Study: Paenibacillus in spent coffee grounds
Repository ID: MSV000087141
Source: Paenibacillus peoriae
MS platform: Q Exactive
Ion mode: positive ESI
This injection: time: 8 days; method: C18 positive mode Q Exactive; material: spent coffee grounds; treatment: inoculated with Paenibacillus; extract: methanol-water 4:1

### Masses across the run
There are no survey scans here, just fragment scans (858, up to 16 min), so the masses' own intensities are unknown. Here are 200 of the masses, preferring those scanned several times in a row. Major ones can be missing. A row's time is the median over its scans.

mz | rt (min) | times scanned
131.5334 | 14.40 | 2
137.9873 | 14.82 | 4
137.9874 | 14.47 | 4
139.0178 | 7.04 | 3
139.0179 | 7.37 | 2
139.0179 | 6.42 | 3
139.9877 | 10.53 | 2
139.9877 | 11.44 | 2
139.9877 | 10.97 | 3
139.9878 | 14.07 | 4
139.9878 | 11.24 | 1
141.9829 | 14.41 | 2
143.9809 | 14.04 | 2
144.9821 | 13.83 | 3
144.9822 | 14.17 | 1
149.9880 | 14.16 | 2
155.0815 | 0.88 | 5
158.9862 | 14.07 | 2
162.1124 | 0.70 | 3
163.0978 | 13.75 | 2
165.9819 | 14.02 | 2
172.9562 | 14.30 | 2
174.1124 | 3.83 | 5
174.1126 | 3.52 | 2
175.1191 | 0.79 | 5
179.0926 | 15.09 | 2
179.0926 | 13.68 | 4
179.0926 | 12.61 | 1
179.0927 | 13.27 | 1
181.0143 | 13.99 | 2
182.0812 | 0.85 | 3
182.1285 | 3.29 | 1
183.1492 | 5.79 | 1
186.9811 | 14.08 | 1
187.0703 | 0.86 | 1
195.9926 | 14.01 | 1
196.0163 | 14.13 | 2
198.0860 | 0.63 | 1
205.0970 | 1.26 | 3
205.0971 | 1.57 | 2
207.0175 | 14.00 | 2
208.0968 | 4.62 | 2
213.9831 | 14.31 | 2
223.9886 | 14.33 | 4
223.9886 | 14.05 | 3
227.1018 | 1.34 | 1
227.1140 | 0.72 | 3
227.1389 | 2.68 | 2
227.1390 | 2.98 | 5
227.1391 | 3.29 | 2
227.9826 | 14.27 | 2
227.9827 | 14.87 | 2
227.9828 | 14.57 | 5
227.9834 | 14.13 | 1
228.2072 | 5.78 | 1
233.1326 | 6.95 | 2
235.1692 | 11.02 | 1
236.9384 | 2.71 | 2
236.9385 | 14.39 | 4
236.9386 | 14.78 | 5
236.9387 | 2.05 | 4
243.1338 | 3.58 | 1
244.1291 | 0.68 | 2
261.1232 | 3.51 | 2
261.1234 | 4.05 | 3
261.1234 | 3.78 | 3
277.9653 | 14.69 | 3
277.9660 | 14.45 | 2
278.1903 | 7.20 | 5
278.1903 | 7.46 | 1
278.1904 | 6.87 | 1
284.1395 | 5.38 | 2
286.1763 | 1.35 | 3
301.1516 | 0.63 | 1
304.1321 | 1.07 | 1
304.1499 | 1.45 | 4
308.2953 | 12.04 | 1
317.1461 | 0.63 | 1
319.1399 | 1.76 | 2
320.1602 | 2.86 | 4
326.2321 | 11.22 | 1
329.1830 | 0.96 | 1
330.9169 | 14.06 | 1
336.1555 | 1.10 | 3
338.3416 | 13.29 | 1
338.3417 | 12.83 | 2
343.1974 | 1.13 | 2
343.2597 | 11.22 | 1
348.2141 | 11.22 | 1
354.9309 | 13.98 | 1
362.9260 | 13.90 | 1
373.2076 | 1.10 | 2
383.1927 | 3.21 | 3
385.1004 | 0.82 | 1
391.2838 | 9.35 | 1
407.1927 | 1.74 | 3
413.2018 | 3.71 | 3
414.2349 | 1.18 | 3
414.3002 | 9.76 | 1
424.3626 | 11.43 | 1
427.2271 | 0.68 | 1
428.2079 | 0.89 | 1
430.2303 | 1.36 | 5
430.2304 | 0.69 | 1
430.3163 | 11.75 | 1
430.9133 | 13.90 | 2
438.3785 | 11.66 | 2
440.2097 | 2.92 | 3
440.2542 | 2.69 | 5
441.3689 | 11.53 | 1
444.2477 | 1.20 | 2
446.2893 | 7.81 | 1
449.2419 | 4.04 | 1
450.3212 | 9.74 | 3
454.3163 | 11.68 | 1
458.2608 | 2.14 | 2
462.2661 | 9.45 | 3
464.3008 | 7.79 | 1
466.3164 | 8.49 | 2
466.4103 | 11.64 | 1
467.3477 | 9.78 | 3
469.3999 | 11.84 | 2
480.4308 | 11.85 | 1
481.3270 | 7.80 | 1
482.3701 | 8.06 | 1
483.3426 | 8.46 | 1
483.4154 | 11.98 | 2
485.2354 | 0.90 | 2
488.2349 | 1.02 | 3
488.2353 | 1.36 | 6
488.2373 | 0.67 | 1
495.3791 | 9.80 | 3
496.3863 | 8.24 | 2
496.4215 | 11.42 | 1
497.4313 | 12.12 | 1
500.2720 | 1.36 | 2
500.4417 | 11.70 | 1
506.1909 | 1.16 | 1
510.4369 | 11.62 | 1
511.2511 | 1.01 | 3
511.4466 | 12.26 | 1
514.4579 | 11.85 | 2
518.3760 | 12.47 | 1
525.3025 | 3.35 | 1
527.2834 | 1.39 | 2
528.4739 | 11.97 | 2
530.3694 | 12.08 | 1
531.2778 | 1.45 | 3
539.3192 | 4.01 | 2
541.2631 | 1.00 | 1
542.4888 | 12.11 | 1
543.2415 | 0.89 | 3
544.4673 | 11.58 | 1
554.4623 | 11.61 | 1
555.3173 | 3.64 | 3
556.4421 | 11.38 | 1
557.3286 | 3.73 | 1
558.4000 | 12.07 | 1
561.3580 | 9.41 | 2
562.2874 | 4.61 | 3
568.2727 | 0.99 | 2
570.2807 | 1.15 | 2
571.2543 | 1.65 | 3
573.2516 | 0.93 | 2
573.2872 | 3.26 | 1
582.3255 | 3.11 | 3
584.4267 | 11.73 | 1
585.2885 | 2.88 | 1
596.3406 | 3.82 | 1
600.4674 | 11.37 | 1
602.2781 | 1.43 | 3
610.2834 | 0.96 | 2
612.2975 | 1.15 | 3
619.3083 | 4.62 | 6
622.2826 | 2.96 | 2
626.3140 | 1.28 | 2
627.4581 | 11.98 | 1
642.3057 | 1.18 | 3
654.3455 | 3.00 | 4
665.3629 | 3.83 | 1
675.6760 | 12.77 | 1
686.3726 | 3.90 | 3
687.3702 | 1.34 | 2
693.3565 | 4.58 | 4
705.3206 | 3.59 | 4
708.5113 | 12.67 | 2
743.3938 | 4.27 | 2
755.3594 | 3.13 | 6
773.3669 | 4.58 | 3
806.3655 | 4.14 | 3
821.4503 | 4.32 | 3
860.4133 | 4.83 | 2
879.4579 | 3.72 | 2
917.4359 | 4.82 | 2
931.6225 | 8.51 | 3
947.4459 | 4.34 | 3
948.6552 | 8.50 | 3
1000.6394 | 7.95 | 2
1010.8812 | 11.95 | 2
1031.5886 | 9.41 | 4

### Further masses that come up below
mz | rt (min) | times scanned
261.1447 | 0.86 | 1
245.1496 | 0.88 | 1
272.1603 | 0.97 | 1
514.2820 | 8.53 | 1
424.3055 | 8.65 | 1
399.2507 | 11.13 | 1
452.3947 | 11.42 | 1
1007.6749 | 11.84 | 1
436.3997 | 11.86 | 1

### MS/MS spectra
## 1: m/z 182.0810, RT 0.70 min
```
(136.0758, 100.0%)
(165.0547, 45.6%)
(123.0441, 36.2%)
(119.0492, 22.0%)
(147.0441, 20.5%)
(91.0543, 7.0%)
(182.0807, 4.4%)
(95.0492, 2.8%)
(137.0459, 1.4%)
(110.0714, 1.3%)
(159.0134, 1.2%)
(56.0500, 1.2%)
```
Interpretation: Neutral losses: H3N (ammonia) to 165.0547, CH2O2 (formic acid (or H2O + CO)) to 136.0758. Characteristic ions: 136.0758 tyrosine immonium. [M+H]+ of Tyrosine (C9H11NO3); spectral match. c1cc(O)ccc1CC(N)C(=O)O. Belongs to Organic acids and derivatives > Carboxylic acids and derivatives.

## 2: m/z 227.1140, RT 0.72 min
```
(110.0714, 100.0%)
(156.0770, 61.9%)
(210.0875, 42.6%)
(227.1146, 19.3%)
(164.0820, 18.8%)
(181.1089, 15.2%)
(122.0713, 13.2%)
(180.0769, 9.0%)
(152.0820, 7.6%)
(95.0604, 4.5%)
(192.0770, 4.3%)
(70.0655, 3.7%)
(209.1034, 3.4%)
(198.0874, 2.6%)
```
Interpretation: The precursor loses H3N (ammonia) to 210.0875. Marker ions: 110.0714 histidine immonium. Neutral formula C9H14N4O3 ([M+H]+); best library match Carnosine, SMILES NCCC(=O)NC(Cc1c[nH]cn1)C(=O)O. Class: Peptidomimetics.

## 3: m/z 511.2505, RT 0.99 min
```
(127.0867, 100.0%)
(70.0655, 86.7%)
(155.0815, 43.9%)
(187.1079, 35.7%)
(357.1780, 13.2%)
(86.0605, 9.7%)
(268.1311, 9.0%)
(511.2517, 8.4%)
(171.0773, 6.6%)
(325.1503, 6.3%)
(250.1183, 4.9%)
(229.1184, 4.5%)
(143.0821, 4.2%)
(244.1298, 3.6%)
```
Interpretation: Fragments: 127.0867 C6H11N2O+, 70.0655 C4H8N+. [M+H]+ of C22H34N6O8; a weak lead is CC(NC(=O)C1CCCN1C(=O)CNC(=O)C1CC(O)CN1C(=O)C1CCCN1C(=O)CN)C(=O)O or something close to it. Class: Polypeptides.

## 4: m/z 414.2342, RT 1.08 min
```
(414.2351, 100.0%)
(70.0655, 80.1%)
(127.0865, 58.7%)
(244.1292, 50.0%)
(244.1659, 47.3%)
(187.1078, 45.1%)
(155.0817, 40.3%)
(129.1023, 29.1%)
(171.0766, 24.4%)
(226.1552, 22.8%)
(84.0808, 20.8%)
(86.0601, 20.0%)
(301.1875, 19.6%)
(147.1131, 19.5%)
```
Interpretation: Likely NCCCCC(NC(=O)C1CCCN1C(=O)CNC(=O)C1CC(O)CN1)C(=O)O or a close isomer (C18H31N5O6, [M+H]+). Class: Polypeptides.

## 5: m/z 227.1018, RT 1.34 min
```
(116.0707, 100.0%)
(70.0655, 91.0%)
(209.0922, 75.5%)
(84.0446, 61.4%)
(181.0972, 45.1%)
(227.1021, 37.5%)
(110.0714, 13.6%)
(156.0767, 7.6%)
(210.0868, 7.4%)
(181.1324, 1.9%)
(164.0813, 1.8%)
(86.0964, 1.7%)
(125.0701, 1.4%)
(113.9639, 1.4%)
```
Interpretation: PyroGlu-Pro, C10H14N2O4, [M+H]+, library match (level 2). SMILES C1(C(=O)O)CCCN1C(=O)C1CCC(=O)N1. Compound class: Organic acids and derivatives / Carboxylic acids and derivatives.

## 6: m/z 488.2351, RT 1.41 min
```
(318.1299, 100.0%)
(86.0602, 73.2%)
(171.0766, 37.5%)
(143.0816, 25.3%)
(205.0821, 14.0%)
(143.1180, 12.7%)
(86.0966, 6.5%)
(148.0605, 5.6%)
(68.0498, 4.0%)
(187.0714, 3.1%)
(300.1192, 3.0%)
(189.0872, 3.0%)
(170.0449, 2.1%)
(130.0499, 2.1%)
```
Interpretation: [M+H]+ of C20H33N5O9; a weak lead is CC(C)CC(NC(=O)CN)C(=O)N1CC(O)CC1C(=O)NCC(=O)NC(CCC(=O)O)C(=O)O or something close to it. Class: Carboxylic acids and derivatives.
Candidates for C20H33N5O9 [M+H]+, with the chance of each:
- CC(C)CC(NC(=O)CN)C(=O)N1CC(O)CC1C(=O)NCC(=O)NC(CCC(=O)O)C(=O)O, p=38%
- CCC(C)C(NC(=O)CN)C(=O)N1CC(O)CC1C(=O)NCC(=O)NC(CCC(=O)O)C(=O)O (in silico), p=4%
- none of these, p=58%

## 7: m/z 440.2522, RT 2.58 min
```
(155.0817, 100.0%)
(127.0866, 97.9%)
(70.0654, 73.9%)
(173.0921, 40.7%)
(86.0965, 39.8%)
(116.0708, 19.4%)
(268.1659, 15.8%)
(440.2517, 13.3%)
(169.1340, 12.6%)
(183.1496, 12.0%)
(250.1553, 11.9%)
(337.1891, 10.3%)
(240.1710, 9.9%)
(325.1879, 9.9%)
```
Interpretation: [M+H]+ of C20H33N5O6; a weak lead is CC(C)CC(NC(=O)C1CCCN1C(=O)CN)C(=O)NCC(=O)N1CCCC1C(=O)O or something close to it. Class: Polypeptides.

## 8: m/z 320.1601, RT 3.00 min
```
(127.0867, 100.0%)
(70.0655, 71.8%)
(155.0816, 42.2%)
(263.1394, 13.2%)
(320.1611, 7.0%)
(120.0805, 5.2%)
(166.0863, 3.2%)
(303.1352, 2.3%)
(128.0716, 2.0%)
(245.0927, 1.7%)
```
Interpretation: Likely Gly-Pro-Phe, NCC(=O)N1CCCC1C(=O)NC(Cc1ccccc1)C(=O)O or a close isomer (C16H21N3O4, [M+H]+). Class: Polypeptides.

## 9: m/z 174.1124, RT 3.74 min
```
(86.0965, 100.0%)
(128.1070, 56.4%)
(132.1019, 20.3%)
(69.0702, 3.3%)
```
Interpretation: [M+H]+ of C8H15NO3; a weak lead is N-acetyl-l-leucine, CC(=O)NC(CC(C)C)C(=O)O or something close to it. Class: Carboxylic acids and derivatives.

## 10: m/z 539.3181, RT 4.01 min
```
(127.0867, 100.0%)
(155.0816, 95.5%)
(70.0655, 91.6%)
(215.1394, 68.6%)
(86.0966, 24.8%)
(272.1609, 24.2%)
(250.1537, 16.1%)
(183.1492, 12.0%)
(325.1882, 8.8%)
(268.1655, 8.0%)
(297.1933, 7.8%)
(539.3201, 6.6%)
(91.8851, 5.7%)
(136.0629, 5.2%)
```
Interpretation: [M+H]+ of C25H42N6O7; a weak lead is CCC(C)C(NC(=O)C1CCCN1C(=O)CN)C(=O)NCC(=O)N1CCCC1C(=O)NC(C(=O)O)C(C)C or something close to it. Class: Polypeptides.
Candidates for C25H42N6O7 [M+H]+, with the chance of each:
- CCC(C)C(NC(=O)C1CCCN1C(=O)CN)C(=O)NCC(=O)N1CCCC1C(=O)NC(C(=O)O)C(C)C, p=33%
- CC(C)CC(NC(=O)C1CCCN1C(=O)CN)C(=O)NCC(=O)N1CCCC1C(=O)NC(C(=O)O)C(C)C (in silico), p=5%
- none of these, p=62%

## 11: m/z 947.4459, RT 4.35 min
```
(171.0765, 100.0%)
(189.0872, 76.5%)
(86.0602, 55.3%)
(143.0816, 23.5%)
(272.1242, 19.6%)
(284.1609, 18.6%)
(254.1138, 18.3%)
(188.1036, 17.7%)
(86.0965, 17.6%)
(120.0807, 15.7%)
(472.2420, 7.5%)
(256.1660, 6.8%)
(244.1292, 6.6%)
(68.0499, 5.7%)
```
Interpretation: [M+H]+ of C42H62N10O15; a weak lead is CC(C)CC(NC(=O)CNC(=O)C1CC(O)CN1C(=O)C(NC(=O)CNC(=O)C1CC(O)CN1C(=O)C(Cc1ccccc1)NC(=O)CN)C(C)O)C(=O)N1CC(O)CC1C(=O)NCC(=O)O or something close to it. Class: Carboxylic acids and derivatives.

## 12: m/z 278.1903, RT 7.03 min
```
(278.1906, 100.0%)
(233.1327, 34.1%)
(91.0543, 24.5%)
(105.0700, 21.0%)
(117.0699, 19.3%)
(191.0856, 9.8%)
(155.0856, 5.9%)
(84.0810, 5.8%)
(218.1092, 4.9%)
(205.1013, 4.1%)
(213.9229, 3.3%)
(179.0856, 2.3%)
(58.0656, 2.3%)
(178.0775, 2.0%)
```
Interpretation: [M+H]+ of Amitriptyline (C20H23N); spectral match. CN(C)CCC=C1c2ccccc2CCc2ccccc21. Class: Dibenzocycloheptenes.

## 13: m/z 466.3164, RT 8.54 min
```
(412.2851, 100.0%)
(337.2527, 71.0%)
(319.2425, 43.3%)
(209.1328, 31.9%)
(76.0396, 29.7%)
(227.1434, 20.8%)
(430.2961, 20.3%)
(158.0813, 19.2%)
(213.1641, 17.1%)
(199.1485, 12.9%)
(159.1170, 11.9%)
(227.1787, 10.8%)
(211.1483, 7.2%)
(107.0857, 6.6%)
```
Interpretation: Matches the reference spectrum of glycocholic acid. Formula C26H43NO6, ion [M+H]+, structure CC(CCC(=O)NCC(=O)O)C1CCC2C3C(O)CC4CC(O)CCC4(C)C3CC(O)C12C. Compound class: Lipids and lipid-like molecules / Steroids and steroid derivatives.

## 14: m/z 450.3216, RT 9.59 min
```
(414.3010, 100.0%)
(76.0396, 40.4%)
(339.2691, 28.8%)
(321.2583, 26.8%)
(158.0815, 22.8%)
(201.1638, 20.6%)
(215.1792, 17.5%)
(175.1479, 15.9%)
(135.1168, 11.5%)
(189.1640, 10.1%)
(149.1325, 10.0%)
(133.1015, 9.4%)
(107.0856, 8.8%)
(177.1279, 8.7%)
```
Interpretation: Neutral formula C26H43NO5 ([M+H]+); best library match Glycoursodeoxycholic acid, SMILES CC(CCC(=O)NCC(=O)O)C1CCC2C3C(O)CC4CC(O)CCC4(C)C3CCC12C. Compound class: Lipids and lipid-like molecules > Steroids and steroid derivatives.

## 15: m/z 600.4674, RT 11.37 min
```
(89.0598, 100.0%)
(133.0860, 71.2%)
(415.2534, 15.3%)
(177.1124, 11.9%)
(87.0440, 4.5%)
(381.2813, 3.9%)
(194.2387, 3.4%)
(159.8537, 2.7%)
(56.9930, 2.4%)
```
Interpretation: Likely Polidocanol, CCCCCCCCCCCCOCCOCCOCCOCCOCCOCCOCCOCCOCCO or a close isomer (C30H62O10, [M+NH4]+). Class: Organooxygen compounds.

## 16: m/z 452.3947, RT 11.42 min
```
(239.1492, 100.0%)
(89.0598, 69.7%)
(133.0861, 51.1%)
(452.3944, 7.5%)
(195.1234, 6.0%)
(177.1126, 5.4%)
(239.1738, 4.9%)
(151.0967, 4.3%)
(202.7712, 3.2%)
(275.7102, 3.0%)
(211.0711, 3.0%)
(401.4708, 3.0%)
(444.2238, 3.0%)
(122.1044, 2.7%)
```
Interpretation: Likely CCCCCCCCCCCCCCOCCOCCOCCOCCOCCO or a close isomer (C24H50O6, [M+NH4]+). Class: Organooxygen compounds.

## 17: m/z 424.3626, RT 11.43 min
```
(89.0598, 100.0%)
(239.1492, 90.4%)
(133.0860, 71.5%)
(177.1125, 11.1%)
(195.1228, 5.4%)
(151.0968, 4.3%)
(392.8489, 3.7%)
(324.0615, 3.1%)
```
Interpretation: Assigned ions: 239.1492 C10H23O6+, 195.1228 C8H19O5+, 151.0968 C6H15O4+. Likely Laureth-5, CCCCCCCCCCCCOCCOCCOCCOCCOCCO or a close isomer (C22H46O6, [M+NH4]+). Class: Organooxygen compounds.
Candidates for C22H46O6 [M+NH4]+, with the chance of each:
- Laureth-5, CCCCCCCCCCCCOCCOCCOCCOCCOCCO, p=49%
- CCCCCCCCCCC(C)OCCOCCOCCOCCOCCO, p=17%
- CCCCCCCCCC(CC)OCCOCCOCCOCCOCCO, p=9%
- CCCCCCCC(CCCC)OCCOCCOCCOCCOCCO, p=4%
- none of these, p=21%

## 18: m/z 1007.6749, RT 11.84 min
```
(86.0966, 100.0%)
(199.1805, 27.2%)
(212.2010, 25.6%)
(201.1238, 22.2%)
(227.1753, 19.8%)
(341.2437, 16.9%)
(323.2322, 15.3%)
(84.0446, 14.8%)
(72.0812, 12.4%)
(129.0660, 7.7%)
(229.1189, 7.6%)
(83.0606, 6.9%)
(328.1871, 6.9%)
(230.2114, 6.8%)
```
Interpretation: Peaks explained: 212.2010 C13H26NO+, 199.1805 C11H23N2O+, 86.0966 C5H12N+. [M+H]+ of C51H90N8O12; a weak lead is Lichenysin G13, CCC(C)CCCCCCC1CC(=O)NC(CCC(N)=O)C(=O)NC(CC(C)C)C(=O)NC(CC(C)C)C(=O)NC(C(C)C)C(=O)NC(CC(=O)O)C(=O)NC(CC(C)C)C(=O)NC(C(C)CC)C(=O)O1 or something close to it. Class: Peptidomimetics.

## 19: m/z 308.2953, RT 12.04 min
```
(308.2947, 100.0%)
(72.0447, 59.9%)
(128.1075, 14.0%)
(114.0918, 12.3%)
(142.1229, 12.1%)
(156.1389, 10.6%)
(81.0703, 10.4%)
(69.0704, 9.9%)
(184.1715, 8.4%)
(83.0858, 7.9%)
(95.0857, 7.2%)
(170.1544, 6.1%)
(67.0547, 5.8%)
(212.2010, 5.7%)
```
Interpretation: Assigned ions: 156.1389 C9H18NO+, 142.1229 C8H16NO+, 128.1075 C7H14NO+, 114.0918 C6H12NO+, 81.0703 C6H9+, 72.0447 C3H6NO+. A weak lead: FA 18:2 amide of dimethylamine, C20H37NO, [M+H]+.

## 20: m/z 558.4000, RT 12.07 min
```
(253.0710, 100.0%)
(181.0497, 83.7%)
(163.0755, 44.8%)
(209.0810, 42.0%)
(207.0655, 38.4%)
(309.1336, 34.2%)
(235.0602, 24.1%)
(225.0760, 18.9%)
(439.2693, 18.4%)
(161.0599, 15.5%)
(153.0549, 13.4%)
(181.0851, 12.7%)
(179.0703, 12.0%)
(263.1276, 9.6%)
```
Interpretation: [M+NH4]+ of C30H52O8; a weak lead is tetrapentyl cyclohexane-1,2,4,5-tetracarboxylate, CCCCCOC(=O)C1CC(C(=O)OCCCCC)C(C(=O)OCCCCC)CC1C(=O)OCCCCC or something close to it. Class: Carboxylic acids and derivatives.

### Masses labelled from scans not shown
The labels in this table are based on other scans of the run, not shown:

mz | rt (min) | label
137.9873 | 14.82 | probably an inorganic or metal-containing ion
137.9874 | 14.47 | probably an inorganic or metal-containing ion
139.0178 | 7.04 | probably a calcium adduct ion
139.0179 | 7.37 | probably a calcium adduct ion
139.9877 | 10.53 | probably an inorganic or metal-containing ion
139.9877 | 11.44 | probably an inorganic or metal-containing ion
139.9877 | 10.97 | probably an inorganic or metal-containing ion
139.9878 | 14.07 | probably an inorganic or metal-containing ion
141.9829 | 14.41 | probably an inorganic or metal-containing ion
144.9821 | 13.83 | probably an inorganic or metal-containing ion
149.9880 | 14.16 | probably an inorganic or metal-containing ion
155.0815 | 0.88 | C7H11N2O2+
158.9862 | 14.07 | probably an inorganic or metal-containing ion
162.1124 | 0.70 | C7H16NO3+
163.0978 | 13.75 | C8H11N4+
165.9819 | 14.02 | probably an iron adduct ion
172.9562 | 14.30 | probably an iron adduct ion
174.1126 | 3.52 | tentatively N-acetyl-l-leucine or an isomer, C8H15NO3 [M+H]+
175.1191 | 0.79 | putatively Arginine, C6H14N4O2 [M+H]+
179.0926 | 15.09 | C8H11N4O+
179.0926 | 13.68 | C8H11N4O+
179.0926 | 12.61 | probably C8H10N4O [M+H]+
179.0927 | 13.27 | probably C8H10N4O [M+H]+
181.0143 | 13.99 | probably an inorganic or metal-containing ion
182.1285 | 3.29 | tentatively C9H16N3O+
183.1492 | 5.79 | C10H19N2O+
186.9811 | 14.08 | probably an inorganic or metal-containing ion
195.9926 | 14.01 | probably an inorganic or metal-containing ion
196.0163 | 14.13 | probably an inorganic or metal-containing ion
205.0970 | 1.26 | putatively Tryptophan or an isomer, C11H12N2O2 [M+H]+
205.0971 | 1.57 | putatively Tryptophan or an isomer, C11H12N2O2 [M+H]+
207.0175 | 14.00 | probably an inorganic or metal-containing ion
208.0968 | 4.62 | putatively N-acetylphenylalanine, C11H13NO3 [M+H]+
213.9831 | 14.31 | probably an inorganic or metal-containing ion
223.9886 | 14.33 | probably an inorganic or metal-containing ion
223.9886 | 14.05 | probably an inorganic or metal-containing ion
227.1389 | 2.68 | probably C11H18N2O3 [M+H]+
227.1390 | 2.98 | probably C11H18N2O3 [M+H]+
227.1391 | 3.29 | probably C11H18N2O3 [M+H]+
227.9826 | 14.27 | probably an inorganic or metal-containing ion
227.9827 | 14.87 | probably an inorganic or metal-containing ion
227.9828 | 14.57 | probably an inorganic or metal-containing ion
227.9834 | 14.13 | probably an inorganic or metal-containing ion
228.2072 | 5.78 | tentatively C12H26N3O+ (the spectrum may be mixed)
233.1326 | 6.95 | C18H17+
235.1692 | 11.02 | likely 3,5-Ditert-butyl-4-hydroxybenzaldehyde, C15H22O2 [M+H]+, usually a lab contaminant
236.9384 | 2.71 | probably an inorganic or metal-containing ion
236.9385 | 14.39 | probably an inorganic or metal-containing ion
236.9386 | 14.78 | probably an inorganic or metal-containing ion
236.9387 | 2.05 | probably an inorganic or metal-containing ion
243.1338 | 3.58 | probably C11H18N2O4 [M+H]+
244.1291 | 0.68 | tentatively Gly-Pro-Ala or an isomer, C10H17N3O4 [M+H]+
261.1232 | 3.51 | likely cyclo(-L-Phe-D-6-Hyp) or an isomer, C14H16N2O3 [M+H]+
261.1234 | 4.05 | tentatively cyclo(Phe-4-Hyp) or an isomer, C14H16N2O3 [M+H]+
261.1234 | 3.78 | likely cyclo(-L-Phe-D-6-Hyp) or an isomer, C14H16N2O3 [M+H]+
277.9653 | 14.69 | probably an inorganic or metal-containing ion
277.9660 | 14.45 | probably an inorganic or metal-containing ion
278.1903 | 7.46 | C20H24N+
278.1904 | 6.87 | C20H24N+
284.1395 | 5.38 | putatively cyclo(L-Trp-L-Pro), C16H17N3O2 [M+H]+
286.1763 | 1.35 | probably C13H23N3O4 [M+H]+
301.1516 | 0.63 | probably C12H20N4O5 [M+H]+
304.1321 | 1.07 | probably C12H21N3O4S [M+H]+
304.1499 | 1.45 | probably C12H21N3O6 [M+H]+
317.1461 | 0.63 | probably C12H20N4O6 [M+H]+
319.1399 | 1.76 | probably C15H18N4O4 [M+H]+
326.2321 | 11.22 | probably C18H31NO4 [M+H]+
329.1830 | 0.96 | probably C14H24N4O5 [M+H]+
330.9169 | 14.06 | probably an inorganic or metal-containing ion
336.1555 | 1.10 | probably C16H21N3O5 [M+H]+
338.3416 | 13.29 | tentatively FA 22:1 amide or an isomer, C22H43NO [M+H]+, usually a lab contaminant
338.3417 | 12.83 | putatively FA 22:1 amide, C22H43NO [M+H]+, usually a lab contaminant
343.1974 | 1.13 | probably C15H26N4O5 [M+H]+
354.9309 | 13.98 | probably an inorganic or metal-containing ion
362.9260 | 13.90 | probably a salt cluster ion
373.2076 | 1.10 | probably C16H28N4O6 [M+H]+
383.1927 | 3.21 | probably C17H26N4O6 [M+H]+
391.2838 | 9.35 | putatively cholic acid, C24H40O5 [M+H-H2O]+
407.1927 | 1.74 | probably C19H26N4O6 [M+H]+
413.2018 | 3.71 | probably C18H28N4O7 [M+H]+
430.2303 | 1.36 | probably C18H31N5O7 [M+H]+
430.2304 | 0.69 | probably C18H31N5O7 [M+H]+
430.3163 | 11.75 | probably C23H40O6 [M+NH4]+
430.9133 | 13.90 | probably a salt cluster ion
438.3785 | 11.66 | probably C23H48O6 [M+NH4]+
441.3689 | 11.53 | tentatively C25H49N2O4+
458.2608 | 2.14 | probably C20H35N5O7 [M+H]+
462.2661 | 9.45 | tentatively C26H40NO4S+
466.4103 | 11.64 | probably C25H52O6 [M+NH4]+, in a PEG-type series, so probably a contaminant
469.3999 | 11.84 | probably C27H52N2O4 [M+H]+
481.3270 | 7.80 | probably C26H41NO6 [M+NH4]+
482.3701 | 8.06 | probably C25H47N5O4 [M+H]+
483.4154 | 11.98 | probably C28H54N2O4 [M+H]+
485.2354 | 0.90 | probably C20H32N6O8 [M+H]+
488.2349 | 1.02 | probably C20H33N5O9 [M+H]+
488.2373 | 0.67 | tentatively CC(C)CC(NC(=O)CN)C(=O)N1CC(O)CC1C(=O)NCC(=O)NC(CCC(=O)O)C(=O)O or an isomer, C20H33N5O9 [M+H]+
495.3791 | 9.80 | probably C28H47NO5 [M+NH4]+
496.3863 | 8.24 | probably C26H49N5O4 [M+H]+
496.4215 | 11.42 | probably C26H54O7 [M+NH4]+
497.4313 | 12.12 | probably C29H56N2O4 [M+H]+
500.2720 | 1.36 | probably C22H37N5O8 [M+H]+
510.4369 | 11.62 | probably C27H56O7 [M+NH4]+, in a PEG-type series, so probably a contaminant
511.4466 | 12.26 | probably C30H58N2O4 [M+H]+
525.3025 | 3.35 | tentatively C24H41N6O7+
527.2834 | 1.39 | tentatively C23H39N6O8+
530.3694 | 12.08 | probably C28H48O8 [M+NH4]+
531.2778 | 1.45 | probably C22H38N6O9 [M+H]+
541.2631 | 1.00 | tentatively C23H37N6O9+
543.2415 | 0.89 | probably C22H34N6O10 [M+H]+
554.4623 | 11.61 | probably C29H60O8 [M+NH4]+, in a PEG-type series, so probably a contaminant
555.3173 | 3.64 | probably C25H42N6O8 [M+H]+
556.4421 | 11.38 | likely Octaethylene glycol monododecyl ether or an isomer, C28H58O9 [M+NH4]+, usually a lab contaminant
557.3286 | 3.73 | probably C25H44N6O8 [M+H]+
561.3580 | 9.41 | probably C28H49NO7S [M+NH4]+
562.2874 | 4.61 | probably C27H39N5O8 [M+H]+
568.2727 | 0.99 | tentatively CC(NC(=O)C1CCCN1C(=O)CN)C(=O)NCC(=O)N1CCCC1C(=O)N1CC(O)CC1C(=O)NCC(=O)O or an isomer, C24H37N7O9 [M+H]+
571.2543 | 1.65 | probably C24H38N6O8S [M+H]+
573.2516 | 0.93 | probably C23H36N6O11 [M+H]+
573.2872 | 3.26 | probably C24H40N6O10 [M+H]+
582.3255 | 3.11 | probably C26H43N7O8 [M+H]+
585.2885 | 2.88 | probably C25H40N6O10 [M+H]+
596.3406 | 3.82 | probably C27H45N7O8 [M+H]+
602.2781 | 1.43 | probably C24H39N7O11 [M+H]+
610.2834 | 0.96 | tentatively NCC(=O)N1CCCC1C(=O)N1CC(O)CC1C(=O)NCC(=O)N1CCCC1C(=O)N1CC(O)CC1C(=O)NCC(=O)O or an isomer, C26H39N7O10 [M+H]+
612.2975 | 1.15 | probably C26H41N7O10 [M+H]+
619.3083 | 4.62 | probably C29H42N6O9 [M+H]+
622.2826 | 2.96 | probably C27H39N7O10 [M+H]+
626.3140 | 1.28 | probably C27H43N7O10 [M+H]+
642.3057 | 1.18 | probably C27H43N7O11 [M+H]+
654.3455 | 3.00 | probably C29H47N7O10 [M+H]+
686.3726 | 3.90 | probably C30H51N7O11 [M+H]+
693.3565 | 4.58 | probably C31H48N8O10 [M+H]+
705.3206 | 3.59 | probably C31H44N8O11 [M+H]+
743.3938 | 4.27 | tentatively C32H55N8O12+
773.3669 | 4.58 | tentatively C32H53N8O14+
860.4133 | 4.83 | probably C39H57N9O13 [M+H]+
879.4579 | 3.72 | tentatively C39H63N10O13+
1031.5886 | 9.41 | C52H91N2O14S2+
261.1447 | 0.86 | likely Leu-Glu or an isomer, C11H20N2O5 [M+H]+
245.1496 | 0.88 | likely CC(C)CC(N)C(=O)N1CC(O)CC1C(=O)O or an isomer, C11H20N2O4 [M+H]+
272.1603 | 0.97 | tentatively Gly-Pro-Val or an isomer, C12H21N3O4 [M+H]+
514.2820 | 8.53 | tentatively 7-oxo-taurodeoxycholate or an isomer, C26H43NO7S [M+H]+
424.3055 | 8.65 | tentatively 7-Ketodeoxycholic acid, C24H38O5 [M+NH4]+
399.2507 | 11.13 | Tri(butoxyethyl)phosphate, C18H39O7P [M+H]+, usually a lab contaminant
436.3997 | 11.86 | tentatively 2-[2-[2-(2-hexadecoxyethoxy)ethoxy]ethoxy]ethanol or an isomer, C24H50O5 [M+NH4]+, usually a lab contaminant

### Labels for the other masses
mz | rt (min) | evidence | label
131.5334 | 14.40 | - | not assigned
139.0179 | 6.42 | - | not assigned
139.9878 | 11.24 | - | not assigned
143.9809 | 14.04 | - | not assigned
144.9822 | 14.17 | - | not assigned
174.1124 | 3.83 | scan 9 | tentatively N-acetyl-l-leucine or an isomer, C8H15NO3 [M+H]+
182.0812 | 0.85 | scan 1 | putatively Tyrosine, C9H11NO3 [M+H]+
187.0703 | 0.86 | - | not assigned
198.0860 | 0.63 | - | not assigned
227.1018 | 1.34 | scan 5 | putatively PyroGlu-Pro, C10H14N2O4 [M+H]+
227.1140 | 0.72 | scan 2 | putatively Carnosine, C9H14N4O3 [M+H]+
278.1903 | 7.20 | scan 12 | putatively Amitriptyline, C20H23N [M+H]+
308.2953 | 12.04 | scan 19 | tentatively FA 18:2 amide of dimethylamine, C20H37NO [M+H]+
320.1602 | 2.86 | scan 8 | likely Gly-Pro-Phe or an isomer, C16H21N3O4 [M+H]+
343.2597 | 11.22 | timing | probably [M+NH4]+ of the molecule that gives 326.2321 (C18H31NO4)
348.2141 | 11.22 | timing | probably [M+Na]+ of the molecule that gives 326.2321 (C18H31NO4)
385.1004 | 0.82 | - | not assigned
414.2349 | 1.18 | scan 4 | likely NCCCCC(NC(=O)C1CCCN1C(=O)CNC(=O)C1CC(O)CN1)C(=O)O or an isomer, C18H31N5O6 [M+H]+
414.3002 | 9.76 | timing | probably [M+H-2H2O]+ of the molecule that gives 450.3212 (putatively Glycoursodeoxycholic acid)
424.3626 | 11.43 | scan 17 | likely Laureth-5 or an isomer, C22H46O6 [M+NH4]+, usually a lab contaminant
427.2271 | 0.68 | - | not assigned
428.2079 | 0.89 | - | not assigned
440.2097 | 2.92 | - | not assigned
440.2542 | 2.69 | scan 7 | tentatively CC(C)CC(NC(=O)C1CCCN1C(=O)CN)C(=O)NCC(=O)N1CCCC1C(=O)O or an isomer, C20H33N5O6 [M+H]+
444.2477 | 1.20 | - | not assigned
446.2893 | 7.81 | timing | probably [M+H-H2O]+ of the molecule that gives 481.3270 (C26H41NO6)
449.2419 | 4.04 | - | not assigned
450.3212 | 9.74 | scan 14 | putatively Glycoursodeoxycholic acid, C26H43NO5 [M+H]+
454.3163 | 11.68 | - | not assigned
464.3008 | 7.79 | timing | probably [M+H]+ of the molecule that gives 481.3270 (C26H41NO6)
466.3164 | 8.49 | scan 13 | putatively glycocholic acid, C26H43NO6 [M+H]+
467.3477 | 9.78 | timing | probably [M+NH4]+ of the molecule that gives 450.3212 (putatively Glycoursodeoxycholic acid)
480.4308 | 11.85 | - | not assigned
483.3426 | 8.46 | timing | probably [M+NH4]+ of the molecule that gives 466.3164 (putatively glycocholic acid)
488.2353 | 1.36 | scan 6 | tentatively CC(C)CC(NC(=O)CN)C(=O)N1CC(O)CC1C(=O)NCC(=O)NC(CCC(=O)O)C(=O)O or an isomer, C20H33N5O9 [M+H]+
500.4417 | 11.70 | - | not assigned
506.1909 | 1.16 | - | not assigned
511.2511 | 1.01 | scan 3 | tentatively CC(NC(=O)C1CCCN1C(=O)CNC(=O)C1CC(O)CN1C(=O)C1CCCN1C(=O)CN)C(=O)O or an isomer, C22H34N6O8 [M+H]+
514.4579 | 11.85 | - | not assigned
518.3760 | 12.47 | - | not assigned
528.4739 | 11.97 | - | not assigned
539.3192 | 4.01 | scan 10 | tentatively CCC(C)C(NC(=O)C1CCCN1C(=O)CN)C(=O)NCC(=O)N1CCCC1C(=O)NC(C(=O)O)C(C)C or an isomer, C25H42N6O7 [M+H]+
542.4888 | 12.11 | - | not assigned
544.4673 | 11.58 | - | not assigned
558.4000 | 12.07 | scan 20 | tentatively tetrapentyl cyclohexane-1,2,4,5-tetracarboxylate or an isomer, C30H52O8 [M+NH4]+, usually a lab contaminant
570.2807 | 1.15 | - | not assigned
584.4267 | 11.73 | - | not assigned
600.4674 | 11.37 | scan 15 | likely Polidocanol or an isomer, C30H62O10 [M+NH4]+, usually a lab contaminant
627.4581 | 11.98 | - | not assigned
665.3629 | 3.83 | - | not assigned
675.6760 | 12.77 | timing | probably [2M+H]+ of the molecule that gives 338.3417 (putatively FA 22:1 amide), usually a lab contaminant
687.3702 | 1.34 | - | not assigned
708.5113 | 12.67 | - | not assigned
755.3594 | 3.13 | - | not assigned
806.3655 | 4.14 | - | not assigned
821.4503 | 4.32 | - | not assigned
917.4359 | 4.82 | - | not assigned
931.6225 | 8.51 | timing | probably [2M+H]+ of the molecule that gives 466.3164 (putatively glycocholic acid)
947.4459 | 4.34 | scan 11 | tentatively CC(C)CC(NC(=O)CNC(=O)C1CC(O)CN1C(=O)C(NC(=O)CNC(=O)C1CC(O)CN1C(=O)C(Cc1ccccc1)NC(=O)CN)C(C)O)C(=O)N1CC(O)CC1C(=O)NCC(=O)O or an isomer, C42H62N10O15 [M+H]+
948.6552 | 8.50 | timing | probably [2M+NH4]+ of the molecule that gives 466.3164 (putatively glycocholic acid)
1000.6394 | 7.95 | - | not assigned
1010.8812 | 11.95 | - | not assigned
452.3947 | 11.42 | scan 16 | likely CCCCCCCCCCCCCCOCCOCCOCCOCCOCCO or an isomer, C24H50O6 [M+NH4]+, usually a lab contaminant
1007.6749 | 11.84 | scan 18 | tentatively Lichenysin G13 or an isomer, C51H90N8O12 [M+H]+

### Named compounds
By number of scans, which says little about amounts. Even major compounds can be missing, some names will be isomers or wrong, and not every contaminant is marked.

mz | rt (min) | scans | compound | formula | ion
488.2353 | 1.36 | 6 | tentatively CC(C)CC(NC(=O)CN)C(=O)N1CC(O)CC1C(=O)NCC(=O)NC(CCC(=O)O)C(=O)O or an isomer | C20H33N5O9 | [M+H]+
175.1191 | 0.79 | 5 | putatively Arginine | C6H14N4O2 | [M+H]+
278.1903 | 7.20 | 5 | putatively Amitriptyline | C20H23N | [M+H]+
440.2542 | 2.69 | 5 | tentatively CC(C)CC(NC(=O)C1CCCN1C(=O)CN)C(=O)NCC(=O)N1CCCC1C(=O)O or an isomer | C20H33N5O6 | [M+H]+
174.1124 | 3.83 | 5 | tentatively N-acetyl-l-leucine or an isomer | C8H15NO3 | [M+H]+
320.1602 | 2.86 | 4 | likely Gly-Pro-Phe or an isomer | C16H21N3O4 | [M+H]+
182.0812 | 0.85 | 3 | putatively Tyrosine | C9H11NO3 | [M+H]+
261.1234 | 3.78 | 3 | likely cyclo(-L-Phe-D-6-Hyp) or an isomer | C14H16N2O3 | [M+H]+
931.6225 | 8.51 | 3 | putatively glycocholic acid | C26H43NO6 | probably [2M+H]+
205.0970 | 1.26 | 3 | putatively Tryptophan or an isomer | C11H12N2O2 | [M+H]+
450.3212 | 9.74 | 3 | putatively Glycoursodeoxycholic acid | C26H43NO5 | [M+H]+
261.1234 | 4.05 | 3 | tentatively cyclo(Phe-4-Hyp) or an isomer | C14H16N2O3 | [M+H]+
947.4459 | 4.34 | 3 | tentatively CC(C)CC(NC(=O)CNC(=O)C1CC(O)CN1C(=O)C(NC(=O)CNC(=O)C1CC(O)CN1C(=O)C(Cc1ccccc1)NC(=O)CN)C(C)O)C(=O)N1CC(O)CC1C(=O)NCC(=O)O or an isomer | C42H62N10O15 | [M+H]+
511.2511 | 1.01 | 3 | tentatively CC(NC(=O)C1CCCN1C(=O)CNC(=O)C1CC(O)CN1C(=O)C1CCCN1C(=O)CN)C(=O)O or an isomer | C22H34N6O8 | [M+H]+
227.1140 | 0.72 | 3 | putatively Carnosine | C9H14N4O3 | [M+H]+
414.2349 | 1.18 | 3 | likely NCCCCC(NC(=O)C1CCCN1C(=O)CNC(=O)C1CC(O)CN1)C(=O)O or an isomer | C18H31N5O6 | [M+H]+
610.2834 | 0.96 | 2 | tentatively NCC(=O)N1CCCC1C(=O)N1CC(O)CC1C(=O)NCC(=O)N1CCCC1C(=O)N1CC(O)CC1C(=O)NCC(=O)O or an isomer | C26H39N7O10 | [M+H]+
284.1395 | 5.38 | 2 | putatively cyclo(L-Trp-L-Pro) | C16H17N3O2 | [M+H]+
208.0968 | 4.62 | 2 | putatively N-acetylphenylalanine | C11H13NO3 | [M+H]+
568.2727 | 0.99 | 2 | tentatively CC(NC(=O)C1CCCN1C(=O)CN)C(=O)NCC(=O)N1CCCC1C(=O)N1CC(O)CC1C(=O)NCC(=O)O or an isomer | C24H37N7O9 | [M+H]+
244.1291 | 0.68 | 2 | tentatively Gly-Pro-Ala or an isomer | C10H17N3O4 | [M+H]+
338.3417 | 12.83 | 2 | putatively FA 22:1 amide, usually a lab contaminant | C22H43NO | [M+H]+
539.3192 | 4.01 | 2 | tentatively CCC(C)C(NC(=O)C1CCCN1C(=O)CN)C(=O)NCC(=O)N1CCCC1C(=O)NC(C(=O)O)C(C)C or an isomer | C25H42N6O7 | [M+H]+
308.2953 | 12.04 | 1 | tentatively FA 18:2 amide of dimethylamine | C20H37NO | [M+H]+
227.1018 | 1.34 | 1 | putatively PyroGlu-Pro | C10H14N2O4 | [M+H]+
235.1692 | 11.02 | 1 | likely 3,5-Ditert-butyl-4-hydroxybenzaldehyde, usually a lab contaminant | C15H22O2 | [M+H]+
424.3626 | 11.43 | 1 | likely Laureth-5 or an isomer, usually a lab contaminant | C22H46O6 | [M+NH4]+
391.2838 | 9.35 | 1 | putatively cholic acid | C24H40O5 | [M+H-H2O]+
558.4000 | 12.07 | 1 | tentatively tetrapentyl cyclohexane-1,2,4,5-tetracarboxylate or an isomer, usually a lab contaminant | C30H52O8 | [M+NH4]+
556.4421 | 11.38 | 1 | likely Octaethylene glycol monododecyl ether or an isomer, usually a lab contaminant | C28H58O9 | [M+NH4]+
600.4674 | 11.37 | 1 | likely Polidocanol or an isomer, usually a lab contaminant | C30H62O10 | [M+NH4]+
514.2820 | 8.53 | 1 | tentatively 7-oxo-taurodeoxycholate or an isomer | C26H43NO7S | [M+H]+
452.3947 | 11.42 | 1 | likely CCCCCCCCCCCCCCOCCOCCOCCOCCOCCO or an isomer, usually a lab contaminant | C24H50O6 | [M+NH4]+
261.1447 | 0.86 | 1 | likely Leu-Glu or an isomer | C11H20N2O5 | [M+H]+
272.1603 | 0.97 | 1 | tentatively Gly-Pro-Val or an isomer | C12H21N3O4 | [M+H]+
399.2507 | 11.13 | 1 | Tri(butoxyethyl)phosphate, usually a lab contaminant | C18H39O7P | [M+H]+
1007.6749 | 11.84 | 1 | tentatively Lichenysin G13 or an isomer | C51H90N8O12 | [M+H]+
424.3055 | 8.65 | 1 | tentatively 7-Ketodeoxycholic acid | C24H38O5 | [M+NH4]+
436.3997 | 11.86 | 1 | tentatively 2-[2-[2-(2-hexadecoxyethoxy)ethoxy]ethoxy]ethanol or an isomer, usually a lab contaminant | C24H50O5 | [M+NH4]+
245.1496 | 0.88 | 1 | likely CC(C)CC(N)C(=O)N1CC(O)CC1C(=O)O or an isomer | C11H20N2O4 | [M+H]+